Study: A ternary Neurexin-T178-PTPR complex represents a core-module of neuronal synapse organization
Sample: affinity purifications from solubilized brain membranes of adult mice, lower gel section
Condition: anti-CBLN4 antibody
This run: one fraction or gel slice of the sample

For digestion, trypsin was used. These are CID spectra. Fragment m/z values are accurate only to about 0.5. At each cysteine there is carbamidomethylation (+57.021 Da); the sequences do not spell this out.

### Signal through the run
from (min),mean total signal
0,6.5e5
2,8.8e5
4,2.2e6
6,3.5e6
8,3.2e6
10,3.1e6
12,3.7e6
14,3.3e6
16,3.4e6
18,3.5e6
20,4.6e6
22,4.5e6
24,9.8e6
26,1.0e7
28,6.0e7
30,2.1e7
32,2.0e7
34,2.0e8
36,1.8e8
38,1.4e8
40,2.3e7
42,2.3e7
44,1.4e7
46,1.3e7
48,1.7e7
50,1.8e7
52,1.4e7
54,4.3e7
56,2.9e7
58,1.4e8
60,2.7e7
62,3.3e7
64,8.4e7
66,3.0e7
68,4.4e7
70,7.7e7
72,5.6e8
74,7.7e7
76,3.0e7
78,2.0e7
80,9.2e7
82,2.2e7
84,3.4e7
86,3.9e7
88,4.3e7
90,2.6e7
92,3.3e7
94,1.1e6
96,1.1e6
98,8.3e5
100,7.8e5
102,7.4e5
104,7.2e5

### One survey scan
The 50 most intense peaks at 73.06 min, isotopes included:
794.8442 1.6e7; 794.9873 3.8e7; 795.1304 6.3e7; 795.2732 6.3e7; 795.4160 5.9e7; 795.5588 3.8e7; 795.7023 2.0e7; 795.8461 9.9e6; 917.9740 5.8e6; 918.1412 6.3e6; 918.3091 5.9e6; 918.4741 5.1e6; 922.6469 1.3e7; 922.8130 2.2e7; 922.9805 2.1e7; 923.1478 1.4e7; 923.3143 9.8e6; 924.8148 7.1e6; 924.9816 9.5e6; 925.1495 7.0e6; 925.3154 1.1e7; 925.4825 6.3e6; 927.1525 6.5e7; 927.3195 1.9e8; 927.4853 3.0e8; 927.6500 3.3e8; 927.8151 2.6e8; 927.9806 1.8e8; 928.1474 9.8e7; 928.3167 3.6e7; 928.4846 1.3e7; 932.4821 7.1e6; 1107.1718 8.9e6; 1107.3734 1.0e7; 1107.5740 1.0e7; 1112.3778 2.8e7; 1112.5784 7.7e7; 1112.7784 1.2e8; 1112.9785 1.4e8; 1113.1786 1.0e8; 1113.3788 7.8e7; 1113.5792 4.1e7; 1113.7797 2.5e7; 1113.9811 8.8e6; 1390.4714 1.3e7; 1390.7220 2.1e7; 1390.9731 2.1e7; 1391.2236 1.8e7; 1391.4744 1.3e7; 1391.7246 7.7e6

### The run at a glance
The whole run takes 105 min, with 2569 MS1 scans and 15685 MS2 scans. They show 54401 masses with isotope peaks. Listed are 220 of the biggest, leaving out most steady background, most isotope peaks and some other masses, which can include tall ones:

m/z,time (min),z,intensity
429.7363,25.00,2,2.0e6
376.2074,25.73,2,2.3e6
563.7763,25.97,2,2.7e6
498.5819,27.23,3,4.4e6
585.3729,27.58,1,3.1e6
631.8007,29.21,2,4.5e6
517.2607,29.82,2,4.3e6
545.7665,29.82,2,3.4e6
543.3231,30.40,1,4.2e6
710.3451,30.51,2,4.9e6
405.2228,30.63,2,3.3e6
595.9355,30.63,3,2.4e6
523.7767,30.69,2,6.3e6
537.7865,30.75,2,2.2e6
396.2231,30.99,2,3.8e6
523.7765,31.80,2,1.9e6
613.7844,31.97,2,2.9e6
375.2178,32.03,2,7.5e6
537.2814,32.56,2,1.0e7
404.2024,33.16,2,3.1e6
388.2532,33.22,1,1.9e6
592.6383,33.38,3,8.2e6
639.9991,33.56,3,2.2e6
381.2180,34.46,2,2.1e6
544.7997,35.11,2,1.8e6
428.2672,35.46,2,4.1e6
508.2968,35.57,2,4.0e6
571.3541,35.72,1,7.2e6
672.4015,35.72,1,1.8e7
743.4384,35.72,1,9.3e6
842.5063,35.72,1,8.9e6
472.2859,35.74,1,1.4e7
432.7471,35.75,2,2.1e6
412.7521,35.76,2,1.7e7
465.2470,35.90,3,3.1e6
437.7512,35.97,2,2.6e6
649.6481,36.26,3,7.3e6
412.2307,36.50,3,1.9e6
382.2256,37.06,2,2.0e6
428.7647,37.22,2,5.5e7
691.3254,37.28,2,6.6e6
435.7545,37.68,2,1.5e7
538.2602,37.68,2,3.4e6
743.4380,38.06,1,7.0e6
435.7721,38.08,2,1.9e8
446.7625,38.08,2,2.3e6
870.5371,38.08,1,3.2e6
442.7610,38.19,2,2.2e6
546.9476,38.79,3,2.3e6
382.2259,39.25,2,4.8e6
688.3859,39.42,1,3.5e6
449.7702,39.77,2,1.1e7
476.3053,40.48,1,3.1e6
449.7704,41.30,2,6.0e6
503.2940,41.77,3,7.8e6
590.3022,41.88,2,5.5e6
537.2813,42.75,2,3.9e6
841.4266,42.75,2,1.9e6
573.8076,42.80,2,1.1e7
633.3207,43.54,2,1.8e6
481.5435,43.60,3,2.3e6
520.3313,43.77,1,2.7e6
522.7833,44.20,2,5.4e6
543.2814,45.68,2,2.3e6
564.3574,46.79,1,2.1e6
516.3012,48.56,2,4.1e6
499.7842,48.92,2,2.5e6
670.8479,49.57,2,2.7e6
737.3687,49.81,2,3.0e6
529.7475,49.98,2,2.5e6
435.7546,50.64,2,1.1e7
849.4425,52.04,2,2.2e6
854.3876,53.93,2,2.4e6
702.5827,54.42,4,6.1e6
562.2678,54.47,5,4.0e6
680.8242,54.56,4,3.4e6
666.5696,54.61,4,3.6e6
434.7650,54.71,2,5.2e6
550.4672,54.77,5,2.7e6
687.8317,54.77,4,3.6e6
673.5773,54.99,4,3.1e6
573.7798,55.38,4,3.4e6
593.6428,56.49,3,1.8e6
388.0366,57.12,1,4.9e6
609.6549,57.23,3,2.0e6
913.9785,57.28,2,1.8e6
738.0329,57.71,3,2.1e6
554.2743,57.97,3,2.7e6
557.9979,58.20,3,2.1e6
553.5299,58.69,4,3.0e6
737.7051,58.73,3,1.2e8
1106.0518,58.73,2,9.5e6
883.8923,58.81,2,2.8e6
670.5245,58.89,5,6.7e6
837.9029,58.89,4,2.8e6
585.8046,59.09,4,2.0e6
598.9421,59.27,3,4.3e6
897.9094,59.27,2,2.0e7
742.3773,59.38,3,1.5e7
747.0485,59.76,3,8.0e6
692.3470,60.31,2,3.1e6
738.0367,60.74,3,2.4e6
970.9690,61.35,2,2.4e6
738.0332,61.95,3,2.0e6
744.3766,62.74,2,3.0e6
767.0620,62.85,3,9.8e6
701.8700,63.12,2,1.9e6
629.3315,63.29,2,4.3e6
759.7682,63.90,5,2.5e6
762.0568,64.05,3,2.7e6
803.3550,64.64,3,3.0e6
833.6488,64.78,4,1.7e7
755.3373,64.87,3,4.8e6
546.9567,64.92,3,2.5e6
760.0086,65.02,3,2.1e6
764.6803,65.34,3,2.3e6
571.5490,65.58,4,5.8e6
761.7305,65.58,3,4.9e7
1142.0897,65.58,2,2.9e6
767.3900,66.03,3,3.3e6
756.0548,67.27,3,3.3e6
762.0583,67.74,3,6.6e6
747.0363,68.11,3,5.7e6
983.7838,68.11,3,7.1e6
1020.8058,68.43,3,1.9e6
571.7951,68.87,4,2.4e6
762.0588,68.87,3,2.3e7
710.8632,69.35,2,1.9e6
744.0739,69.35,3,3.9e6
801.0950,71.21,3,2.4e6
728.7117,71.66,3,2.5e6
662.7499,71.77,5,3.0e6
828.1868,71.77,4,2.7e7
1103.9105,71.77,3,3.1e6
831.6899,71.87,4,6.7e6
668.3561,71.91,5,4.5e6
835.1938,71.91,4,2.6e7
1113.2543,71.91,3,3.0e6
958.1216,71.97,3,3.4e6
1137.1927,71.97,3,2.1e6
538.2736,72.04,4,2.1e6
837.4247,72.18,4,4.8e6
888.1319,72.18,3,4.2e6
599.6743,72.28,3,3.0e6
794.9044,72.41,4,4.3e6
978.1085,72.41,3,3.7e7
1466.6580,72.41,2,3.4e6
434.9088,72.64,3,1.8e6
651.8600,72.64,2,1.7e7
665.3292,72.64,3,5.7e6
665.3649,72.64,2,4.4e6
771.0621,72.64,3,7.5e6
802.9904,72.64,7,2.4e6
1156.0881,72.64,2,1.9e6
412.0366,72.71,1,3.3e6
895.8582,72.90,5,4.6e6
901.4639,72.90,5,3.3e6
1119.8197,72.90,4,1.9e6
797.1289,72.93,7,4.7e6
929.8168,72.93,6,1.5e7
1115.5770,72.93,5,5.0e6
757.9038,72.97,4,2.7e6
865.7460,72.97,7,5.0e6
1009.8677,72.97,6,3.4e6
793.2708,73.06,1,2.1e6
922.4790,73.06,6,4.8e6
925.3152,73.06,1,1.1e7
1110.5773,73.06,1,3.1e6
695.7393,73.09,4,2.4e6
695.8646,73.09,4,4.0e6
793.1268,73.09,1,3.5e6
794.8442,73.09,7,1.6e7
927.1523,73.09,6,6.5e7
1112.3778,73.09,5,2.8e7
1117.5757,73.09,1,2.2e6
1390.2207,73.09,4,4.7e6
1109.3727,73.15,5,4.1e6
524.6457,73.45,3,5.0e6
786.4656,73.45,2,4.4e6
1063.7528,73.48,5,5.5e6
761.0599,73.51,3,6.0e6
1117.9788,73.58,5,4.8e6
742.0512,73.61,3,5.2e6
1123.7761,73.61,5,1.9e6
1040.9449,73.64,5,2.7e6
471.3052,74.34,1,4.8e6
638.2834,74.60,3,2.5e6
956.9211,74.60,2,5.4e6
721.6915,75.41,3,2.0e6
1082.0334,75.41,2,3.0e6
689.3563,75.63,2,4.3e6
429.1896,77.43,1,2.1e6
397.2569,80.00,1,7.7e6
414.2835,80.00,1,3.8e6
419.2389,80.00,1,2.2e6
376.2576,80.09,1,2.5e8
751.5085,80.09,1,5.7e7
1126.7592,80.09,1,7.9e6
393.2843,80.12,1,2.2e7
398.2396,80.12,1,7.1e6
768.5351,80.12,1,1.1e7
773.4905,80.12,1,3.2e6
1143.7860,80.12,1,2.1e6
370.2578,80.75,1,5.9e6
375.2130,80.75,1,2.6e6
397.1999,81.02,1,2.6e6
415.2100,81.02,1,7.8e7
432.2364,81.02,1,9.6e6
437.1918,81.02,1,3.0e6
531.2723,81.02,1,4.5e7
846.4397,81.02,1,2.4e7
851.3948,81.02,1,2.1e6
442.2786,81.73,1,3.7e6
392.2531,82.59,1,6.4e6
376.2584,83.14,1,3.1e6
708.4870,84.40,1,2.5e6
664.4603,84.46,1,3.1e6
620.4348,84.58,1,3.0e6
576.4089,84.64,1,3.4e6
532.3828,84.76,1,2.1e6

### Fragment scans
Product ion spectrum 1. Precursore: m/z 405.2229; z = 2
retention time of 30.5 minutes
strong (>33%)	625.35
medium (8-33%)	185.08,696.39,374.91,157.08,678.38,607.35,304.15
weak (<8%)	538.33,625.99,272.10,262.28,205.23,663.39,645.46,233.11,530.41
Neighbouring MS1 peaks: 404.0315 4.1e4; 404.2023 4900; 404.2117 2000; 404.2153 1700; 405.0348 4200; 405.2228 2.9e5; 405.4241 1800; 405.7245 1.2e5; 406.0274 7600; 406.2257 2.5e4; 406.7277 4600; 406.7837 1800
Top candidate: LASYLDK
Certainty: 0.99
Other possibilities: n/a
Protein: Keratin, type I cytoskeletal 10 (KRT10, P13645, Homo sapiens) (or a close relative), a common contaminant
Peak labels:
m/z 157.08: a2
m/z 185.08: b2
m/z 272.10: b3
m/z 304.15: y5-H2O^2
m/z 530.41: b5-H2O
m/z 538.33: y4
m/z 607.35: y5-H2O
m/z 625.35: y5
m/z 663.39: b6
m/z 678.38: y6-H2O
m/z 696.39: y6

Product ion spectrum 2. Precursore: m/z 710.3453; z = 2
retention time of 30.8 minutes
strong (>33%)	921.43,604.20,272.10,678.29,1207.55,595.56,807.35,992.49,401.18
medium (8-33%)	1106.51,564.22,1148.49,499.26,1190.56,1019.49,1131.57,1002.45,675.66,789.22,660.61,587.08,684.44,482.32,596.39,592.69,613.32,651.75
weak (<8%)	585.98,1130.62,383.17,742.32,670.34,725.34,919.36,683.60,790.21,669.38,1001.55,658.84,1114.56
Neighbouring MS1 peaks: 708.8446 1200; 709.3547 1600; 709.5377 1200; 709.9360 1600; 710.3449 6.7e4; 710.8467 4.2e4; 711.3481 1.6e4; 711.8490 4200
Top candidate: VITNANENYEPR
Certainty: 0.99
Other possibilities: n/a
Protein: Complement C1q subcomponent subunit B (C1qb, P14106)
Peak labels:
m/z 272.10: y2
m/z 383.17: y3-H2O
m/z 401.18: y3
m/z 482.32: b5-NH3
m/z 499.26: b5
m/z 564.22: y4
m/z 604.20: y10^2
m/z 613.32: b6
m/z 651.75: y11-H2O^2
m/z 678.29: y5
m/z 725.34: b7-NH3
m/z 742.32: b7
m/z 807.35: y6
m/z 921.43: y7
m/z 992.49: y8
m/z 1001.55: b9-H2O
m/z 1002.45: b9-NH3
m/z 1019.49: b9
m/z 1106.51: y9
m/z 1130.62: b10-H2O
m/z 1131.57: b10-NH3
m/z 1148.49: b10
m/z 1190.56: y10-NH3
m/z 1207.55: y10

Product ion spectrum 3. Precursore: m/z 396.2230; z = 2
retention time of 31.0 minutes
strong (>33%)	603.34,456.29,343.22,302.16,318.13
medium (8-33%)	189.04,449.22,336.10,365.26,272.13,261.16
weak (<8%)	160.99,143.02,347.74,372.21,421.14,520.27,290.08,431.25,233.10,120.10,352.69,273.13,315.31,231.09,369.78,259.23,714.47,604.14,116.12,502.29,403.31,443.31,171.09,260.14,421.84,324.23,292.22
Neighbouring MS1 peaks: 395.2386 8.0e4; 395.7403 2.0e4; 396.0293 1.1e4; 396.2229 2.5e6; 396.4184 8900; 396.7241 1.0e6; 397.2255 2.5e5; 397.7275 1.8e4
Top candidate: STFIAPR
Certainty: 0.99
Other possibilities: n/a
Protein: Cerebellin-1 (Cbln1, Q9R171)
Peak labels:
m/z 120.10: Imm-F
m/z 160.99: a2
m/z 171.09: b2-H2O
m/z 189.04: b2
m/z 272.13: y2
m/z 302.16: y5^2
m/z 318.13: b3-H2O
m/z 336.10: b3
m/z 343.22: y3
m/z 352.69: y6^2
m/z 431.25: b4-H2O
m/z 449.22: b4
m/z 456.29: y4
m/z 502.29: b5-H2O
m/z 520.27: b5
m/z 603.34: y5

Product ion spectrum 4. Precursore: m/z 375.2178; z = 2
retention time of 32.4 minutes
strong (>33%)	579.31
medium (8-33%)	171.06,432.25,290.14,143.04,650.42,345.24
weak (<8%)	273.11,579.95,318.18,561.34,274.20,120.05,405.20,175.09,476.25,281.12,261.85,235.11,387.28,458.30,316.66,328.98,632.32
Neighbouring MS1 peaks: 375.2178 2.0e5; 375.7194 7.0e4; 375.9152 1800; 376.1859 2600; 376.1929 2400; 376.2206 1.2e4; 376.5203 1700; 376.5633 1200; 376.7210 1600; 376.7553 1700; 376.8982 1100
Top candidate: VAFSAVR
Certainty: 0.99
Other possibilities: n/a
Protein: Cerebellin-4 (Cbln4, Q8BME9)
Peak labels:
m/z 120.05: Imm-F
m/z 143.04: a2
m/z 171.06: b2
m/z 175.09: y1
m/z 274.20: y2
m/z 290.14: a3
m/z 318.18: b3
m/z 345.24: y3
m/z 405.20: b4
m/z 432.25: y4
m/z 476.25: b5
m/z 561.34: y5-H2O
m/z 579.31: y5
m/z 632.32: y6-H2O
m/z 650.42: y6

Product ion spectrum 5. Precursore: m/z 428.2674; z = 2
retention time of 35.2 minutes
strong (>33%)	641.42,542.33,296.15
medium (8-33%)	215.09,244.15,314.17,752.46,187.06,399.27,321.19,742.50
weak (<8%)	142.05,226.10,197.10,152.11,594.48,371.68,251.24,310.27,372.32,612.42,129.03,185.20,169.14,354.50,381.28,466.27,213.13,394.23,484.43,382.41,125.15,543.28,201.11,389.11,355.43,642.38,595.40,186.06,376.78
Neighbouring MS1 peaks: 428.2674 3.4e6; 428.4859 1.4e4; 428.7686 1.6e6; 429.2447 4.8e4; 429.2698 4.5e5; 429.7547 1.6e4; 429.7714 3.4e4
Top candidate: LTVLGQPK
Certainty: 0.99
Other possibilities: n/a
Protein: Anti-human Langerin 2G3 lambda chain (G0YP42)
Peak labels:
m/z 187.06: a2
m/z 197.10: b2-H2O
m/z 215.09: b2 or y4^2
m/z 226.10: y2-H2O
m/z 244.15: y2
m/z 296.15: b3-H2O
m/z 314.17: b3
m/z 321.19: y6^2
m/z 371.68: y7^2
m/z 372.32: y3
m/z 399.27: a4
m/z 542.33: y5
m/z 543.28: y5 iso1
m/z 594.48: b6-H2O
m/z 612.42: b6
m/z 641.42: y6
m/z 642.38: y6 iso1
m/z 742.50: y7

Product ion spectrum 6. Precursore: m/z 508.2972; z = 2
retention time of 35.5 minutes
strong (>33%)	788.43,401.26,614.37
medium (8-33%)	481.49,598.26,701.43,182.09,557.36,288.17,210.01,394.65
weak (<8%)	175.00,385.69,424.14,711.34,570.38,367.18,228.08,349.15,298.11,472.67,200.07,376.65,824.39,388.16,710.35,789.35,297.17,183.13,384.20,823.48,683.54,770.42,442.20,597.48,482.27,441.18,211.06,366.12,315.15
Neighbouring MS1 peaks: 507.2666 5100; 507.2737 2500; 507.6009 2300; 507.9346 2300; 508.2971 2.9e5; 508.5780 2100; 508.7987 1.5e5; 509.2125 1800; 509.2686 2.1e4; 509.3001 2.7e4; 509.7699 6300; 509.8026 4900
Top candidate: QVSSGGVLLR
Certainty: 0.99
Other possibilities: n/a
Protein: Complement C1q subcomponent subunit C (C1qc, Q02105)
Peak labels:
m/z 175.00: y1
m/z 200.07: a2
m/z 210.01: b2-H2O
m/z 228.08: b2
m/z 288.17: y2
m/z 297.17: b3-H2O
m/z 298.11: b3-NH3
m/z 315.15: b3
m/z 394.65: y8^2
m/z 401.26: y3
m/z 441.18: b5-H2O
m/z 442.20: b5-NH3
m/z 557.36: y5
m/z 598.26: b7-NH3
m/z 614.37: y6
m/z 701.43: y7
m/z 710.35: b8-H2O
m/z 711.34: b8-NH3
m/z 770.42: y8-H2O
m/z 788.43: y8
m/z 789.35: y8 iso1
m/z 823.48: b9-H2O
m/z 824.39: b9-NH3

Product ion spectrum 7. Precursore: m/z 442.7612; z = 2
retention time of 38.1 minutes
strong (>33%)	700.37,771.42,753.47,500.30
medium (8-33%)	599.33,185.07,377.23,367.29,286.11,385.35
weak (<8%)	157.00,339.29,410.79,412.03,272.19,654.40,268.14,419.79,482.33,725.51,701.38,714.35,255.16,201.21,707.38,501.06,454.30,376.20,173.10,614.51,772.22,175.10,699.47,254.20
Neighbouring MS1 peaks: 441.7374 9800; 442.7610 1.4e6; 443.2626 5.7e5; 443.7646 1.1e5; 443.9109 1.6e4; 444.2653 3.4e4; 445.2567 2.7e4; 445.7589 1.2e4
Top candidate: AITVDPIR
Certainty: 0.95
Other possibilities: n/a
Protein: Nidogen-2 (Nid2, O88322)
Peak labels:
m/z 175.10: y1
m/z 185.07: b2
m/z 268.14: b3-H2O
m/z 286.11: b3
m/z 367.29: y3-H2O or b4-H2O
m/z 385.35: y3
m/z 500.30: y4
m/z 599.33: y5
m/z 700.37: y6
m/z 701.38: y6 iso1

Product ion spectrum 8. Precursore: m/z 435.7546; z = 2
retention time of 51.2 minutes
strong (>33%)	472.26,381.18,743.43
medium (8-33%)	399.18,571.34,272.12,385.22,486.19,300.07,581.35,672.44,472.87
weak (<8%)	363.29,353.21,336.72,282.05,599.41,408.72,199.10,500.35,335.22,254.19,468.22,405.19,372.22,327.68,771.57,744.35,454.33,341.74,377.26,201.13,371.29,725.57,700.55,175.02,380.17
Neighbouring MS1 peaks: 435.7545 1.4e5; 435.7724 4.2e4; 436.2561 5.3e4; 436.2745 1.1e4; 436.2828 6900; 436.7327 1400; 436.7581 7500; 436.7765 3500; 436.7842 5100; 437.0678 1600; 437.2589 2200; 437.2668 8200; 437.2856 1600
Top candidate: AVVESLPR
Certainty: 0.50
Other possibilities: AVEVSLPR [0.45]
Protein: E3 ubiquitin-protein ligase RNF181 (Rnf181, Q9CY62), if the peptide is right
Peak labels, taking the likeliest candidate:
m/z 254.19: y2-H2O
m/z 272.12: y2
m/z 381.18: b4-H2O
m/z 385.22: y3
m/z 399.18: b4
m/z 468.22: b5-H2O
m/z 472.26: y4
m/z 486.19: b5
m/z 571.34: a6
m/z 581.35: b6-H2O
m/z 599.41: b6

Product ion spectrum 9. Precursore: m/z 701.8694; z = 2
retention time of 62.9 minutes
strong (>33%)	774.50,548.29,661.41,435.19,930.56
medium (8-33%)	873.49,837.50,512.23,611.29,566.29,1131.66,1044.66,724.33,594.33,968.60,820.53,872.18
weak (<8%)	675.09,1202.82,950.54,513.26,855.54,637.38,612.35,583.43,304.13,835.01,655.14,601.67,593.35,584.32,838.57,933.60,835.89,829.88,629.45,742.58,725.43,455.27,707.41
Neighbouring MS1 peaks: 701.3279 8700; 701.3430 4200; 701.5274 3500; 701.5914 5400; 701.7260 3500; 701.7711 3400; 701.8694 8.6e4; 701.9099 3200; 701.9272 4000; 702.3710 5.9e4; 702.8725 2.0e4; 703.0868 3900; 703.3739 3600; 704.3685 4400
Top candidate: EAASNGVLLLMER
Certainty: 0.99
Other possibilities: n/a
Protein: Cerebellin-2 (Cbln2, Q8BGU2)
Peak labels:
m/z 304.13: y2
m/z 435.19: y3
m/z 455.27: b5-H2O
m/z 512.23: b6-H2O
m/z 548.29: y4
m/z 566.29: y10^2
m/z 611.29: b7-H2O
m/z 629.45: b7
m/z 637.38: y12^2
m/z 661.41: y5
m/z 724.33: b8-H2O
m/z 742.58: b8
m/z 774.50: y6
m/z 837.50: b9-H2O
m/z 873.49: y7
m/z 930.56: y8
m/z 950.54: b10-H2O
m/z 968.60: b10
m/z 1044.66: y9
m/z 1131.66: y10
m/z 1202.82: y11

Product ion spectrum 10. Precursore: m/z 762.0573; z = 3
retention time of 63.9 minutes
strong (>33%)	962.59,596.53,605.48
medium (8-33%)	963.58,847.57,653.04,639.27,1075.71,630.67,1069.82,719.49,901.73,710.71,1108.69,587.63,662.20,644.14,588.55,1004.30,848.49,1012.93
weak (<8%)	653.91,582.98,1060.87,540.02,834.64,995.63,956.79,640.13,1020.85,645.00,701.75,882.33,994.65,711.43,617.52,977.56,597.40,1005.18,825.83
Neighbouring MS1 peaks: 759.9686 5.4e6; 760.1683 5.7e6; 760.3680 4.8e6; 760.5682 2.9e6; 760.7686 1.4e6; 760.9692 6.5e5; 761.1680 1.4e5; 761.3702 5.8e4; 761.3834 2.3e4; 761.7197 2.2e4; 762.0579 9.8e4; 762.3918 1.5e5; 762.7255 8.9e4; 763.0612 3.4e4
Top candidate: IITHPNFNGNTLDN[+0.9840]DIMLIK
Certainty: 0.85
Other possibilities: n/a
Protein: Trypsin (P00761, Sus scrofa), a common contaminant
Peak labels:
m/z 596.53: b11-H2O^2
m/z 605.48: b11^2
m/z 617.52: y5
m/z 653.04: b12-H2O^2 or y17^3
m/z 662.20: b12^2
m/z 710.71: b13-H2O^2
m/z 719.49: b13^2
m/z 834.64: b15^2
m/z 847.57: y7
m/z 848.49: y7 iso1
m/z 901.73: y16-H2O^2
m/z 956.79: b17^2
m/z 962.59: y8
m/z 963.58: y8 iso1
m/z 977.56: b9-NH3
m/z 994.65: b9
m/z 1004.30: b18-H2O^2
m/z 1012.93: b18^2
m/z 1069.82: b19^2
m/z 1075.71: y9
m/z 1108.69: b10

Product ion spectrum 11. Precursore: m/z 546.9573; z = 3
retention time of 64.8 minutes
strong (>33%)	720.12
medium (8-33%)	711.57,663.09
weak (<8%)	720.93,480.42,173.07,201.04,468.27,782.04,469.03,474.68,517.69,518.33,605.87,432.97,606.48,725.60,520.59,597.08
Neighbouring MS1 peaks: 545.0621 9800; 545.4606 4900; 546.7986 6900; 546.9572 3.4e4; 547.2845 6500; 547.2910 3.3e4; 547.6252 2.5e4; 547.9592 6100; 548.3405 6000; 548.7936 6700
Top candidate: SLNNQFASFIDKVR
Certainty: 0.90
Other possibilities: n/a
Protein: Keratin, type II cytoskeletal 1 (KRT1, P04264, Homo sapiens) (or a close relative), a common contaminant
Peak labels:
m/z 173.07: a2
m/z 201.04: b2
m/z 468.27: y8^2
m/z 480.42: y12^3
m/z 605.87: y10^2
m/z 663.09: y11^2
m/z 720.12: y12^2

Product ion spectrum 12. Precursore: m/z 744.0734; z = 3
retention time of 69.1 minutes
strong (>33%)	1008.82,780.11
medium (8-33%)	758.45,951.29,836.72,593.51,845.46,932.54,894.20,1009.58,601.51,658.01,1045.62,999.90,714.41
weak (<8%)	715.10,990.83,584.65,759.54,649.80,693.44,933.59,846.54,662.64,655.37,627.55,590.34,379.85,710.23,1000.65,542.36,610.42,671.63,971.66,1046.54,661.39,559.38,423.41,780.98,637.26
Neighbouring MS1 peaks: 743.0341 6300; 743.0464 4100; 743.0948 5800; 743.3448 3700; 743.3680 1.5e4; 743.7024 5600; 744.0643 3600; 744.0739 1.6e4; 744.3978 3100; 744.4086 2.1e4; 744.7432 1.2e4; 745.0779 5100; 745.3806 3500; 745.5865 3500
Top candidate: TLDNDIM[+15.9949]LIKLSSPVTLNAR
Certainty: 0.90
Other possibilities: n/a
Protein: trypsin (Try10, Q792Z1)
Peak labels:
m/z 559.38: b5
m/z 593.51: y11^2
m/z 649.80: y12^2
m/z 780.11: y14^2
m/z 836.72: y15^2
m/z 894.20: y16^2
m/z 932.54: b8
m/z 933.59: b8 iso1
m/z 951.29: y17^2
m/z 1008.82: y18^2
m/z 1045.62: b9
m/z 1046.54: b9 iso1

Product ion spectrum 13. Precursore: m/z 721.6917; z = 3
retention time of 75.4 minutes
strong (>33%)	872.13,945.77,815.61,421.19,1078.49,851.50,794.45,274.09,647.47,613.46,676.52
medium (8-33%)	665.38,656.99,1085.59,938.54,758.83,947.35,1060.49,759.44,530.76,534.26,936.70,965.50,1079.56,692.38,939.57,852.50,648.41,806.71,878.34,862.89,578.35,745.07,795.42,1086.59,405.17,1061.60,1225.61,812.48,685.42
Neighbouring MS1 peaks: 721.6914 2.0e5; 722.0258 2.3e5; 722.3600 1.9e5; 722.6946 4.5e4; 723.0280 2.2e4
Top candidate: IYQGTEADSIFSGFLIFPSA
Certainty: 0.99
Other possibilities: n/a
Protein: Complement C1q subcomponent subunit A (C1qa, P98086)
Peak labels:
m/z 274.09: y3
m/z 405.17: b3
m/z 421.19: y4
m/z 530.76: b10-H2O^2
m/z 534.26: y5
m/z 613.46: b11^2
m/z 647.47: y6
m/z 648.41: y6 iso1
m/z 656.99: b12^2
m/z 676.52: b13-H2O^2
m/z 685.42: b13^2
m/z 692.38: b6
m/z 758.83: b14^2
m/z 794.45: y7
m/z 795.42: y7 iso1
m/z 806.71: b15-H2O^2
m/z 815.61: b15^2
m/z 851.50: y8
m/z 852.50: y8 iso1
m/z 862.89: b16-H2O^2
m/z 872.13: b16^2
m/z 878.34: b8
m/z 936.70: b17-H2O^2
m/z 938.54: y9
m/z 939.57: y9 iso1
m/z 945.77: b17^2
m/z 947.35: b9-H2O
m/z 965.50: b9
m/z 1060.49: b10-H2O
m/z 1061.60: b10-H2O iso1
m/z 1078.49: b10
m/z 1079.56: b10 iso1
m/z 1085.59: y10
m/z 1086.59: y10 iso1
m/z 1225.61: b11

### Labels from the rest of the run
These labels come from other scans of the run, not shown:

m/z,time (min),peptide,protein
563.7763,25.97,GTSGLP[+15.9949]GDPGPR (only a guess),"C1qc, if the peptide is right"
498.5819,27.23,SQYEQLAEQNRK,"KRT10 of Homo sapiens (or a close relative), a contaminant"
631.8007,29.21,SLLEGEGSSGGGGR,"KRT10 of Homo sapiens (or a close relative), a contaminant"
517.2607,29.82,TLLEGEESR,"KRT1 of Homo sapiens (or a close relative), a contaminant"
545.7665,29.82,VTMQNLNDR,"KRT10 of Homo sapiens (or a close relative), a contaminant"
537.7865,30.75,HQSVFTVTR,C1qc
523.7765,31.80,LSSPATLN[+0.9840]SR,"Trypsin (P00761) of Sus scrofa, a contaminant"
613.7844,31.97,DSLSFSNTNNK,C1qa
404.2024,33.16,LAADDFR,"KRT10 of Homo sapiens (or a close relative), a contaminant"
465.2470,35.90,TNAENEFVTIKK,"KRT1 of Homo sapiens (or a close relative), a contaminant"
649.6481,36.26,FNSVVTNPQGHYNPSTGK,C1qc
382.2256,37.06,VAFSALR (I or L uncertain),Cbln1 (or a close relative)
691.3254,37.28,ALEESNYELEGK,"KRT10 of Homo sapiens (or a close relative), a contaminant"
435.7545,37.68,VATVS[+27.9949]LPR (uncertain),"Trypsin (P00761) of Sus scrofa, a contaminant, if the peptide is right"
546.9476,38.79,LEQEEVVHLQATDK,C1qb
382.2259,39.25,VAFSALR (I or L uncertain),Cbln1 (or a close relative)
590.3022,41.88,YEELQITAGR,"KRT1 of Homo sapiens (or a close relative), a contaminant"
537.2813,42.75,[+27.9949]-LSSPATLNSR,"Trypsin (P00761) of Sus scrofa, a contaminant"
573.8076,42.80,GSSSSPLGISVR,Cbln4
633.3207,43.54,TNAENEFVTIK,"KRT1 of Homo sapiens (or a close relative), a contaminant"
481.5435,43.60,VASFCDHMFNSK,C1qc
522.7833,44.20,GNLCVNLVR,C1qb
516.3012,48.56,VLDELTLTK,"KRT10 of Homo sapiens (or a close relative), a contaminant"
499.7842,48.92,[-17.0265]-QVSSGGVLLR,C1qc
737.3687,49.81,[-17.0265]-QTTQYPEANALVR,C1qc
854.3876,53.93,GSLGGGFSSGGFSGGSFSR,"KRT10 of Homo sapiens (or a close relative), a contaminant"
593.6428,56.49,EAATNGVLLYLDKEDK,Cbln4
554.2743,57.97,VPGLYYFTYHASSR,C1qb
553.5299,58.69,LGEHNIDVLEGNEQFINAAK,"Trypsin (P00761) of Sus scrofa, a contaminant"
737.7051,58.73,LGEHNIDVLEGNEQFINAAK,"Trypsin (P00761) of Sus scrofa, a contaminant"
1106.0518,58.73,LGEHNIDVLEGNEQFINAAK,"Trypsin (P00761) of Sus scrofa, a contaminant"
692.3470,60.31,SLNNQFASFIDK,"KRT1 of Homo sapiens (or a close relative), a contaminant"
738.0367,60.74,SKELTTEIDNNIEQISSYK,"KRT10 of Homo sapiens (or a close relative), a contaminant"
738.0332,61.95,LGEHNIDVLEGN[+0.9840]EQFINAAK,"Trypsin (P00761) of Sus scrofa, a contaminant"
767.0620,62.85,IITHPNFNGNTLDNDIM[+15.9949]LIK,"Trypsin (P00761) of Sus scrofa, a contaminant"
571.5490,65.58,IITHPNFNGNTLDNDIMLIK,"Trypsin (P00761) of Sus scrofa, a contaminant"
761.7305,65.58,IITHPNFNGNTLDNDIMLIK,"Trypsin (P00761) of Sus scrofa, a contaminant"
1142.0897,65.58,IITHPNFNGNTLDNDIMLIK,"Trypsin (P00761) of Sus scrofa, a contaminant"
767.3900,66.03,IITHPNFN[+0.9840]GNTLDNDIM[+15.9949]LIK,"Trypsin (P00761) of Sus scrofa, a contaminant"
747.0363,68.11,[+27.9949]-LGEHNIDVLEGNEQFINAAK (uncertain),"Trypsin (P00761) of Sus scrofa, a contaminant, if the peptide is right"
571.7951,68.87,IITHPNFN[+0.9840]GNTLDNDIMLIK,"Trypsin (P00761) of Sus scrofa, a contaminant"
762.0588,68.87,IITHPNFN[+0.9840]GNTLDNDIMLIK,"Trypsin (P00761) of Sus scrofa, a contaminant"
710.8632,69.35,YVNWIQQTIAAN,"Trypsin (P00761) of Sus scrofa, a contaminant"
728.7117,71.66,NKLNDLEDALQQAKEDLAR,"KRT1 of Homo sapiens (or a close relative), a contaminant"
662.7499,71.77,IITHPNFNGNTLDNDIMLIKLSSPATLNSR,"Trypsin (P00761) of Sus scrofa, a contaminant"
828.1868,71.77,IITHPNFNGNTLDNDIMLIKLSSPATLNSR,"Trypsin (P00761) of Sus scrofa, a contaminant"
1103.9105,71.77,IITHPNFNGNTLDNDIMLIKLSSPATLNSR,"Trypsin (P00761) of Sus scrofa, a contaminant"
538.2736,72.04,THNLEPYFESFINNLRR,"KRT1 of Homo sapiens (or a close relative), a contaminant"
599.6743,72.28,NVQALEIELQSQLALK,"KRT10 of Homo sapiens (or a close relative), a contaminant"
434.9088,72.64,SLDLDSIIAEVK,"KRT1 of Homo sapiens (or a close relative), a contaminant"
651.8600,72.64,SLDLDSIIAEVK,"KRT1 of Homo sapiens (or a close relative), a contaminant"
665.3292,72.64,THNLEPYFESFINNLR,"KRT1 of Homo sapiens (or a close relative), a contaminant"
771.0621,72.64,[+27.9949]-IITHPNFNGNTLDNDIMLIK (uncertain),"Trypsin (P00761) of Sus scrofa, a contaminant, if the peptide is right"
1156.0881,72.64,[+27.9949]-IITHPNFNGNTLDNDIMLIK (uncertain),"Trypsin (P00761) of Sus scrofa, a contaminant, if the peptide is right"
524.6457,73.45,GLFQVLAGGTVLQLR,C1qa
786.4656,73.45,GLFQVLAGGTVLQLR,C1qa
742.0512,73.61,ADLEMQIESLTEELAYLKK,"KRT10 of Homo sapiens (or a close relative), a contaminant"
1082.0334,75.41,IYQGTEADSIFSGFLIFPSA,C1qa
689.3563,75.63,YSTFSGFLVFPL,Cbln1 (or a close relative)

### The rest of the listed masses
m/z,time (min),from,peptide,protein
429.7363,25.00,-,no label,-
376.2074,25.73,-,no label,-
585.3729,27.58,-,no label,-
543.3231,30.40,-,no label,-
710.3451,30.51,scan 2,VITNANENYEPR,C1qb
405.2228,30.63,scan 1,LASYLDK,"KRT10 of Homo sapiens (or a close relative), a contaminant"
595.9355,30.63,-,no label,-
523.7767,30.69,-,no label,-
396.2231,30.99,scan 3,STFIAPR,Cbln1
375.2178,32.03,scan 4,VAFSAVR,Cbln4
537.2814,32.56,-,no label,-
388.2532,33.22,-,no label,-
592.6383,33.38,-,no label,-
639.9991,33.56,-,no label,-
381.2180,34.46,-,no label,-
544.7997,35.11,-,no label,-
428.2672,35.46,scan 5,LTVLGQPK,Anti-human Langerin 2G3 lambda chain (G0YP42)
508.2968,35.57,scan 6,QVSSGGVLLR,C1qc
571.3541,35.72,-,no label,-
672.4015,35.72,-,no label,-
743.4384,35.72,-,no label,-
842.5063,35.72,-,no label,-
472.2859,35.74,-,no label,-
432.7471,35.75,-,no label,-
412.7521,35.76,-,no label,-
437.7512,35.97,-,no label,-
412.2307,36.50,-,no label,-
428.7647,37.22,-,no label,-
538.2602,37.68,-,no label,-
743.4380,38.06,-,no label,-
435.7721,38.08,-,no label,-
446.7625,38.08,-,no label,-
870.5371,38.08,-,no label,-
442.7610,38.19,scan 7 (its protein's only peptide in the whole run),AITVDPIR,Nid2 (rests on one peptide)
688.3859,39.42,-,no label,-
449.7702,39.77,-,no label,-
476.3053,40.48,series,"probably an ethoxylated polymer, in a series 44.026 Da apart in neutral mass",-
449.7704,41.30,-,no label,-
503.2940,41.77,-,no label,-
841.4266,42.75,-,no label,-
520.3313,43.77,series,"probably an ethoxylated polymer, in a series 44.026 Da apart in neutral mass",-
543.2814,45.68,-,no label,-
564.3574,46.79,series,"probably an ethoxylated polymer, in a series 44.026 Da apart in neutral mass",-
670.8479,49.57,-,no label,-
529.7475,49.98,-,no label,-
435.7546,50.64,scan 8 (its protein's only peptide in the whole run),AVVESLPR (uncertain),"Rnf181, if the peptide is right (rests on one peptide)"
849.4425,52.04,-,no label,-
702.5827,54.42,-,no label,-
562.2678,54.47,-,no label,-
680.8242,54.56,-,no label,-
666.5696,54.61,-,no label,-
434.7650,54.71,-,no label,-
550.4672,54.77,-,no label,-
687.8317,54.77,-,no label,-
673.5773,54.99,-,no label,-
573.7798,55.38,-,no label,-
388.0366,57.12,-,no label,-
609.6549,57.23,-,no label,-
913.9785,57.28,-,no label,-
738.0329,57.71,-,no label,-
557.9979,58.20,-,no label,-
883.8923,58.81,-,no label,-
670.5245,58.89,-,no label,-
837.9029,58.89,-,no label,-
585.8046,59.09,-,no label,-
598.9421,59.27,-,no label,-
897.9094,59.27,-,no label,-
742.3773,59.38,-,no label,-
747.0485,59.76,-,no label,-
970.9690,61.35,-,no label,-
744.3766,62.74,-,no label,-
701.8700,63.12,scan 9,EAASNGVLLLMER,Cbln2
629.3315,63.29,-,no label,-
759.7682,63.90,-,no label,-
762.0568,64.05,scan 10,IITHPNFNGNTLDN[+0.9840]DIMLIK,"Trypsin (P00761) of Sus scrofa, a contaminant"
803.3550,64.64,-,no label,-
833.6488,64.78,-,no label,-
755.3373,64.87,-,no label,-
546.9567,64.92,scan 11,SLNNQFASFIDKVR,"KRT1 of Homo sapiens (or a close relative), a contaminant"
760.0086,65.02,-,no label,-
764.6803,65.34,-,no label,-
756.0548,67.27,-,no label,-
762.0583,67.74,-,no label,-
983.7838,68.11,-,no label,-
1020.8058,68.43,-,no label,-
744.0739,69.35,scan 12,TLDNDIM[+15.9949]LIKLSSPVTLNAR,Try10
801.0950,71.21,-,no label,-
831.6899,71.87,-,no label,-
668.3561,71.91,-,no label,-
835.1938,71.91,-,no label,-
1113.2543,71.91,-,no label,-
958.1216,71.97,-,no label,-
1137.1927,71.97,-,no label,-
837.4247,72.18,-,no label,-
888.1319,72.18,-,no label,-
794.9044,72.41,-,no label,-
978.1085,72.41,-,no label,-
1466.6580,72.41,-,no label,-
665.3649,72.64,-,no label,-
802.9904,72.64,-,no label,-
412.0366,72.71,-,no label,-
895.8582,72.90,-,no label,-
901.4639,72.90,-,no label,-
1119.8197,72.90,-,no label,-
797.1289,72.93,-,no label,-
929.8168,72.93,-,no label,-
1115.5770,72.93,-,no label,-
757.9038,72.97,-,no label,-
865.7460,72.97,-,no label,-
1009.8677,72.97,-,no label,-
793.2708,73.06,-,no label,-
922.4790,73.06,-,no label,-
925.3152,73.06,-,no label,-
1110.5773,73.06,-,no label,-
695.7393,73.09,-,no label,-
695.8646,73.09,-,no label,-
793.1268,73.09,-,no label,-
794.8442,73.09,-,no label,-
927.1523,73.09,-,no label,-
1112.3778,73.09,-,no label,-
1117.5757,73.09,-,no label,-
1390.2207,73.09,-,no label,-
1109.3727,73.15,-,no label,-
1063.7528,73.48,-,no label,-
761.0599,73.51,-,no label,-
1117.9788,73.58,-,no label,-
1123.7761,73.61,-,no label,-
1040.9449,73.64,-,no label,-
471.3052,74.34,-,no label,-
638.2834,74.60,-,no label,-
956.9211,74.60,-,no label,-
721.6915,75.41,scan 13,IYQGTEADSIFSGFLIFPSA,C1qa
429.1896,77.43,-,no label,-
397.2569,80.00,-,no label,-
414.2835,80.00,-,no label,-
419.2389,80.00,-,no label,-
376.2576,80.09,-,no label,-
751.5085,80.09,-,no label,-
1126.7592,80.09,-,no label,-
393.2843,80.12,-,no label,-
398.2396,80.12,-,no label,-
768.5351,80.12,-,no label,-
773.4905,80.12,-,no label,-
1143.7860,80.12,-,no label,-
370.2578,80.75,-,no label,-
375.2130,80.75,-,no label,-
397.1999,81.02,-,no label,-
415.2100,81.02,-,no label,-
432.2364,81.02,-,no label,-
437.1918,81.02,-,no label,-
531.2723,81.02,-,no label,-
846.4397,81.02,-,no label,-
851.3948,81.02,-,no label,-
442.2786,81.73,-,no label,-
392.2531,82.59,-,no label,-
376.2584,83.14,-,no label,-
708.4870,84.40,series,"probably an ethoxylated polymer, in a series 44.026 Da apart in neutral mass",-
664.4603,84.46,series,"probably an ethoxylated polymer, in a series 44.026 Da apart in neutral mass",-
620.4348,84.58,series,"probably an ethoxylated polymer, in a series 44.026 Da apart in neutral mass",-
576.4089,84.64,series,"probably an ethoxylated polymer, in a series 44.026 Da apart in neutral mass",-
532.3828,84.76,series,"probably an ethoxylated polymer, in a series 44.026 Da apart in neutral mass",-

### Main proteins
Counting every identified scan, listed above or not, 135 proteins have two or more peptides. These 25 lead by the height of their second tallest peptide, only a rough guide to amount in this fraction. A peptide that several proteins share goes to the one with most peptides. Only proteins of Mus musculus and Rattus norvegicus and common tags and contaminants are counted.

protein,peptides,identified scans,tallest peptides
"Trypsin (P00761, Sus scrofa), a common contaminant",29,384,2.3e8 1.2e8 1.1e8
"Cerebellin-4 (Cbln4, Q8BME9)",13,58,1.1e7 7.5e6 1.8e6
"Keratin, type II cytoskeletal 1 (KRT1, P04264, Homo sapiens), a common contaminant",65,187,1.7e7 6.0e6 5.7e6
"Complement C1q subcomponent subunit B (C1qb, P14106)",9,39,7.8e6 5.4e6 4.9e6
"Keratin, type I cytoskeletal 10 (KRT10, P13645, Homo sapiens), a common contaminant",46,129,6.6e6 5.2e6 4.5e6
"Cerebellin-1 (Cbln1, Q9R171)",14,68,4.8e6 4.3e6 3.8e6
"Complement C1q subcomponent subunit C (C1qc, Q02105)",8,41,7.3e6 4.0e6 3.0e6
"Complement C1q subcomponent subunit A (C1qa, P98086)",9,34,5.0e6 3.0e6 3.0e6
"trypsin (Try10, Q792Z1)",2,4,3.9e6 1.7e6
"Keratin, type I cytoskeletal 9 (KRT9, P35527, Homo sapiens), a common contaminant",33,68,2.3e6 1.4e6 1.4e6
"Alpha-S1-casein (CSN1S1, P02662, Bos taurus), a common contaminant",8,14,1.4e6 1.4e6 2.3e5
"Cerebellin-2 (Cbln2, Q8BGU2)",9,28,1.9e6 1.2e6 2.4e5
"Albumin (ALB, P02769, Bos taurus), a common contaminant",27,59,1.7e6 1.1e6 9.2e5
"ADP/ATP translocase 1 (Slc25a4, P48962)",21,31,1.2e6 1.1e6 1.0e6
"Keratin, type II cytoskeletal 2 epidermal (KRT2, P35908, Homo sapiens), a common contaminant",41,64,1.2e6 9.3e5 7.5e5
"Keratin, type I cytoskeletal 14 (KRT14, P02533, Homo sapiens), a common contaminant",29,50,9.7e5 8.9e5 5.2e5
"MAb 31C6 light chain (LC, A0A0B6VQ20)",31,57,8.0e5 7.6e5 4.9e5
"Myelin proteolipid protein (Plp1, P60202)",7,8,9.6e5 5.8e5 4.7e5
"Guanine nucleotide-binding protein G(o) subunit alpha (Gnao1, P18872)",15,25,4.1e5 4.1e5 3.3e5
"Actin, cytoplasmic 1 (Actb, P60710)",16,26,4.1e5 4.0e5 3.5e5
"ADP/ATP translocase 2 (Slc25a5, P51881)",8,11,5.0e5 4.0e5 3.4e5
"Keratin, type II cytoskeletal 5 (KRT5, P13647, Homo sapiens), a common contaminant",23,30,5.3e5 3.9e5 3.0e5
"2',3'-cyclic-nucleotide 3'-phosphodiesterase (Cnp, P16330)",22,34,6.7e5 3.3e5 2.9e5
"Igk protein (Igk, I6L978)",3,3,4.0e5 2.9e5 2.2e5
Anti-human Langerin 2G3 lambda chain (G0YP42),5,12,4.1e6 2.5e5 3.1e4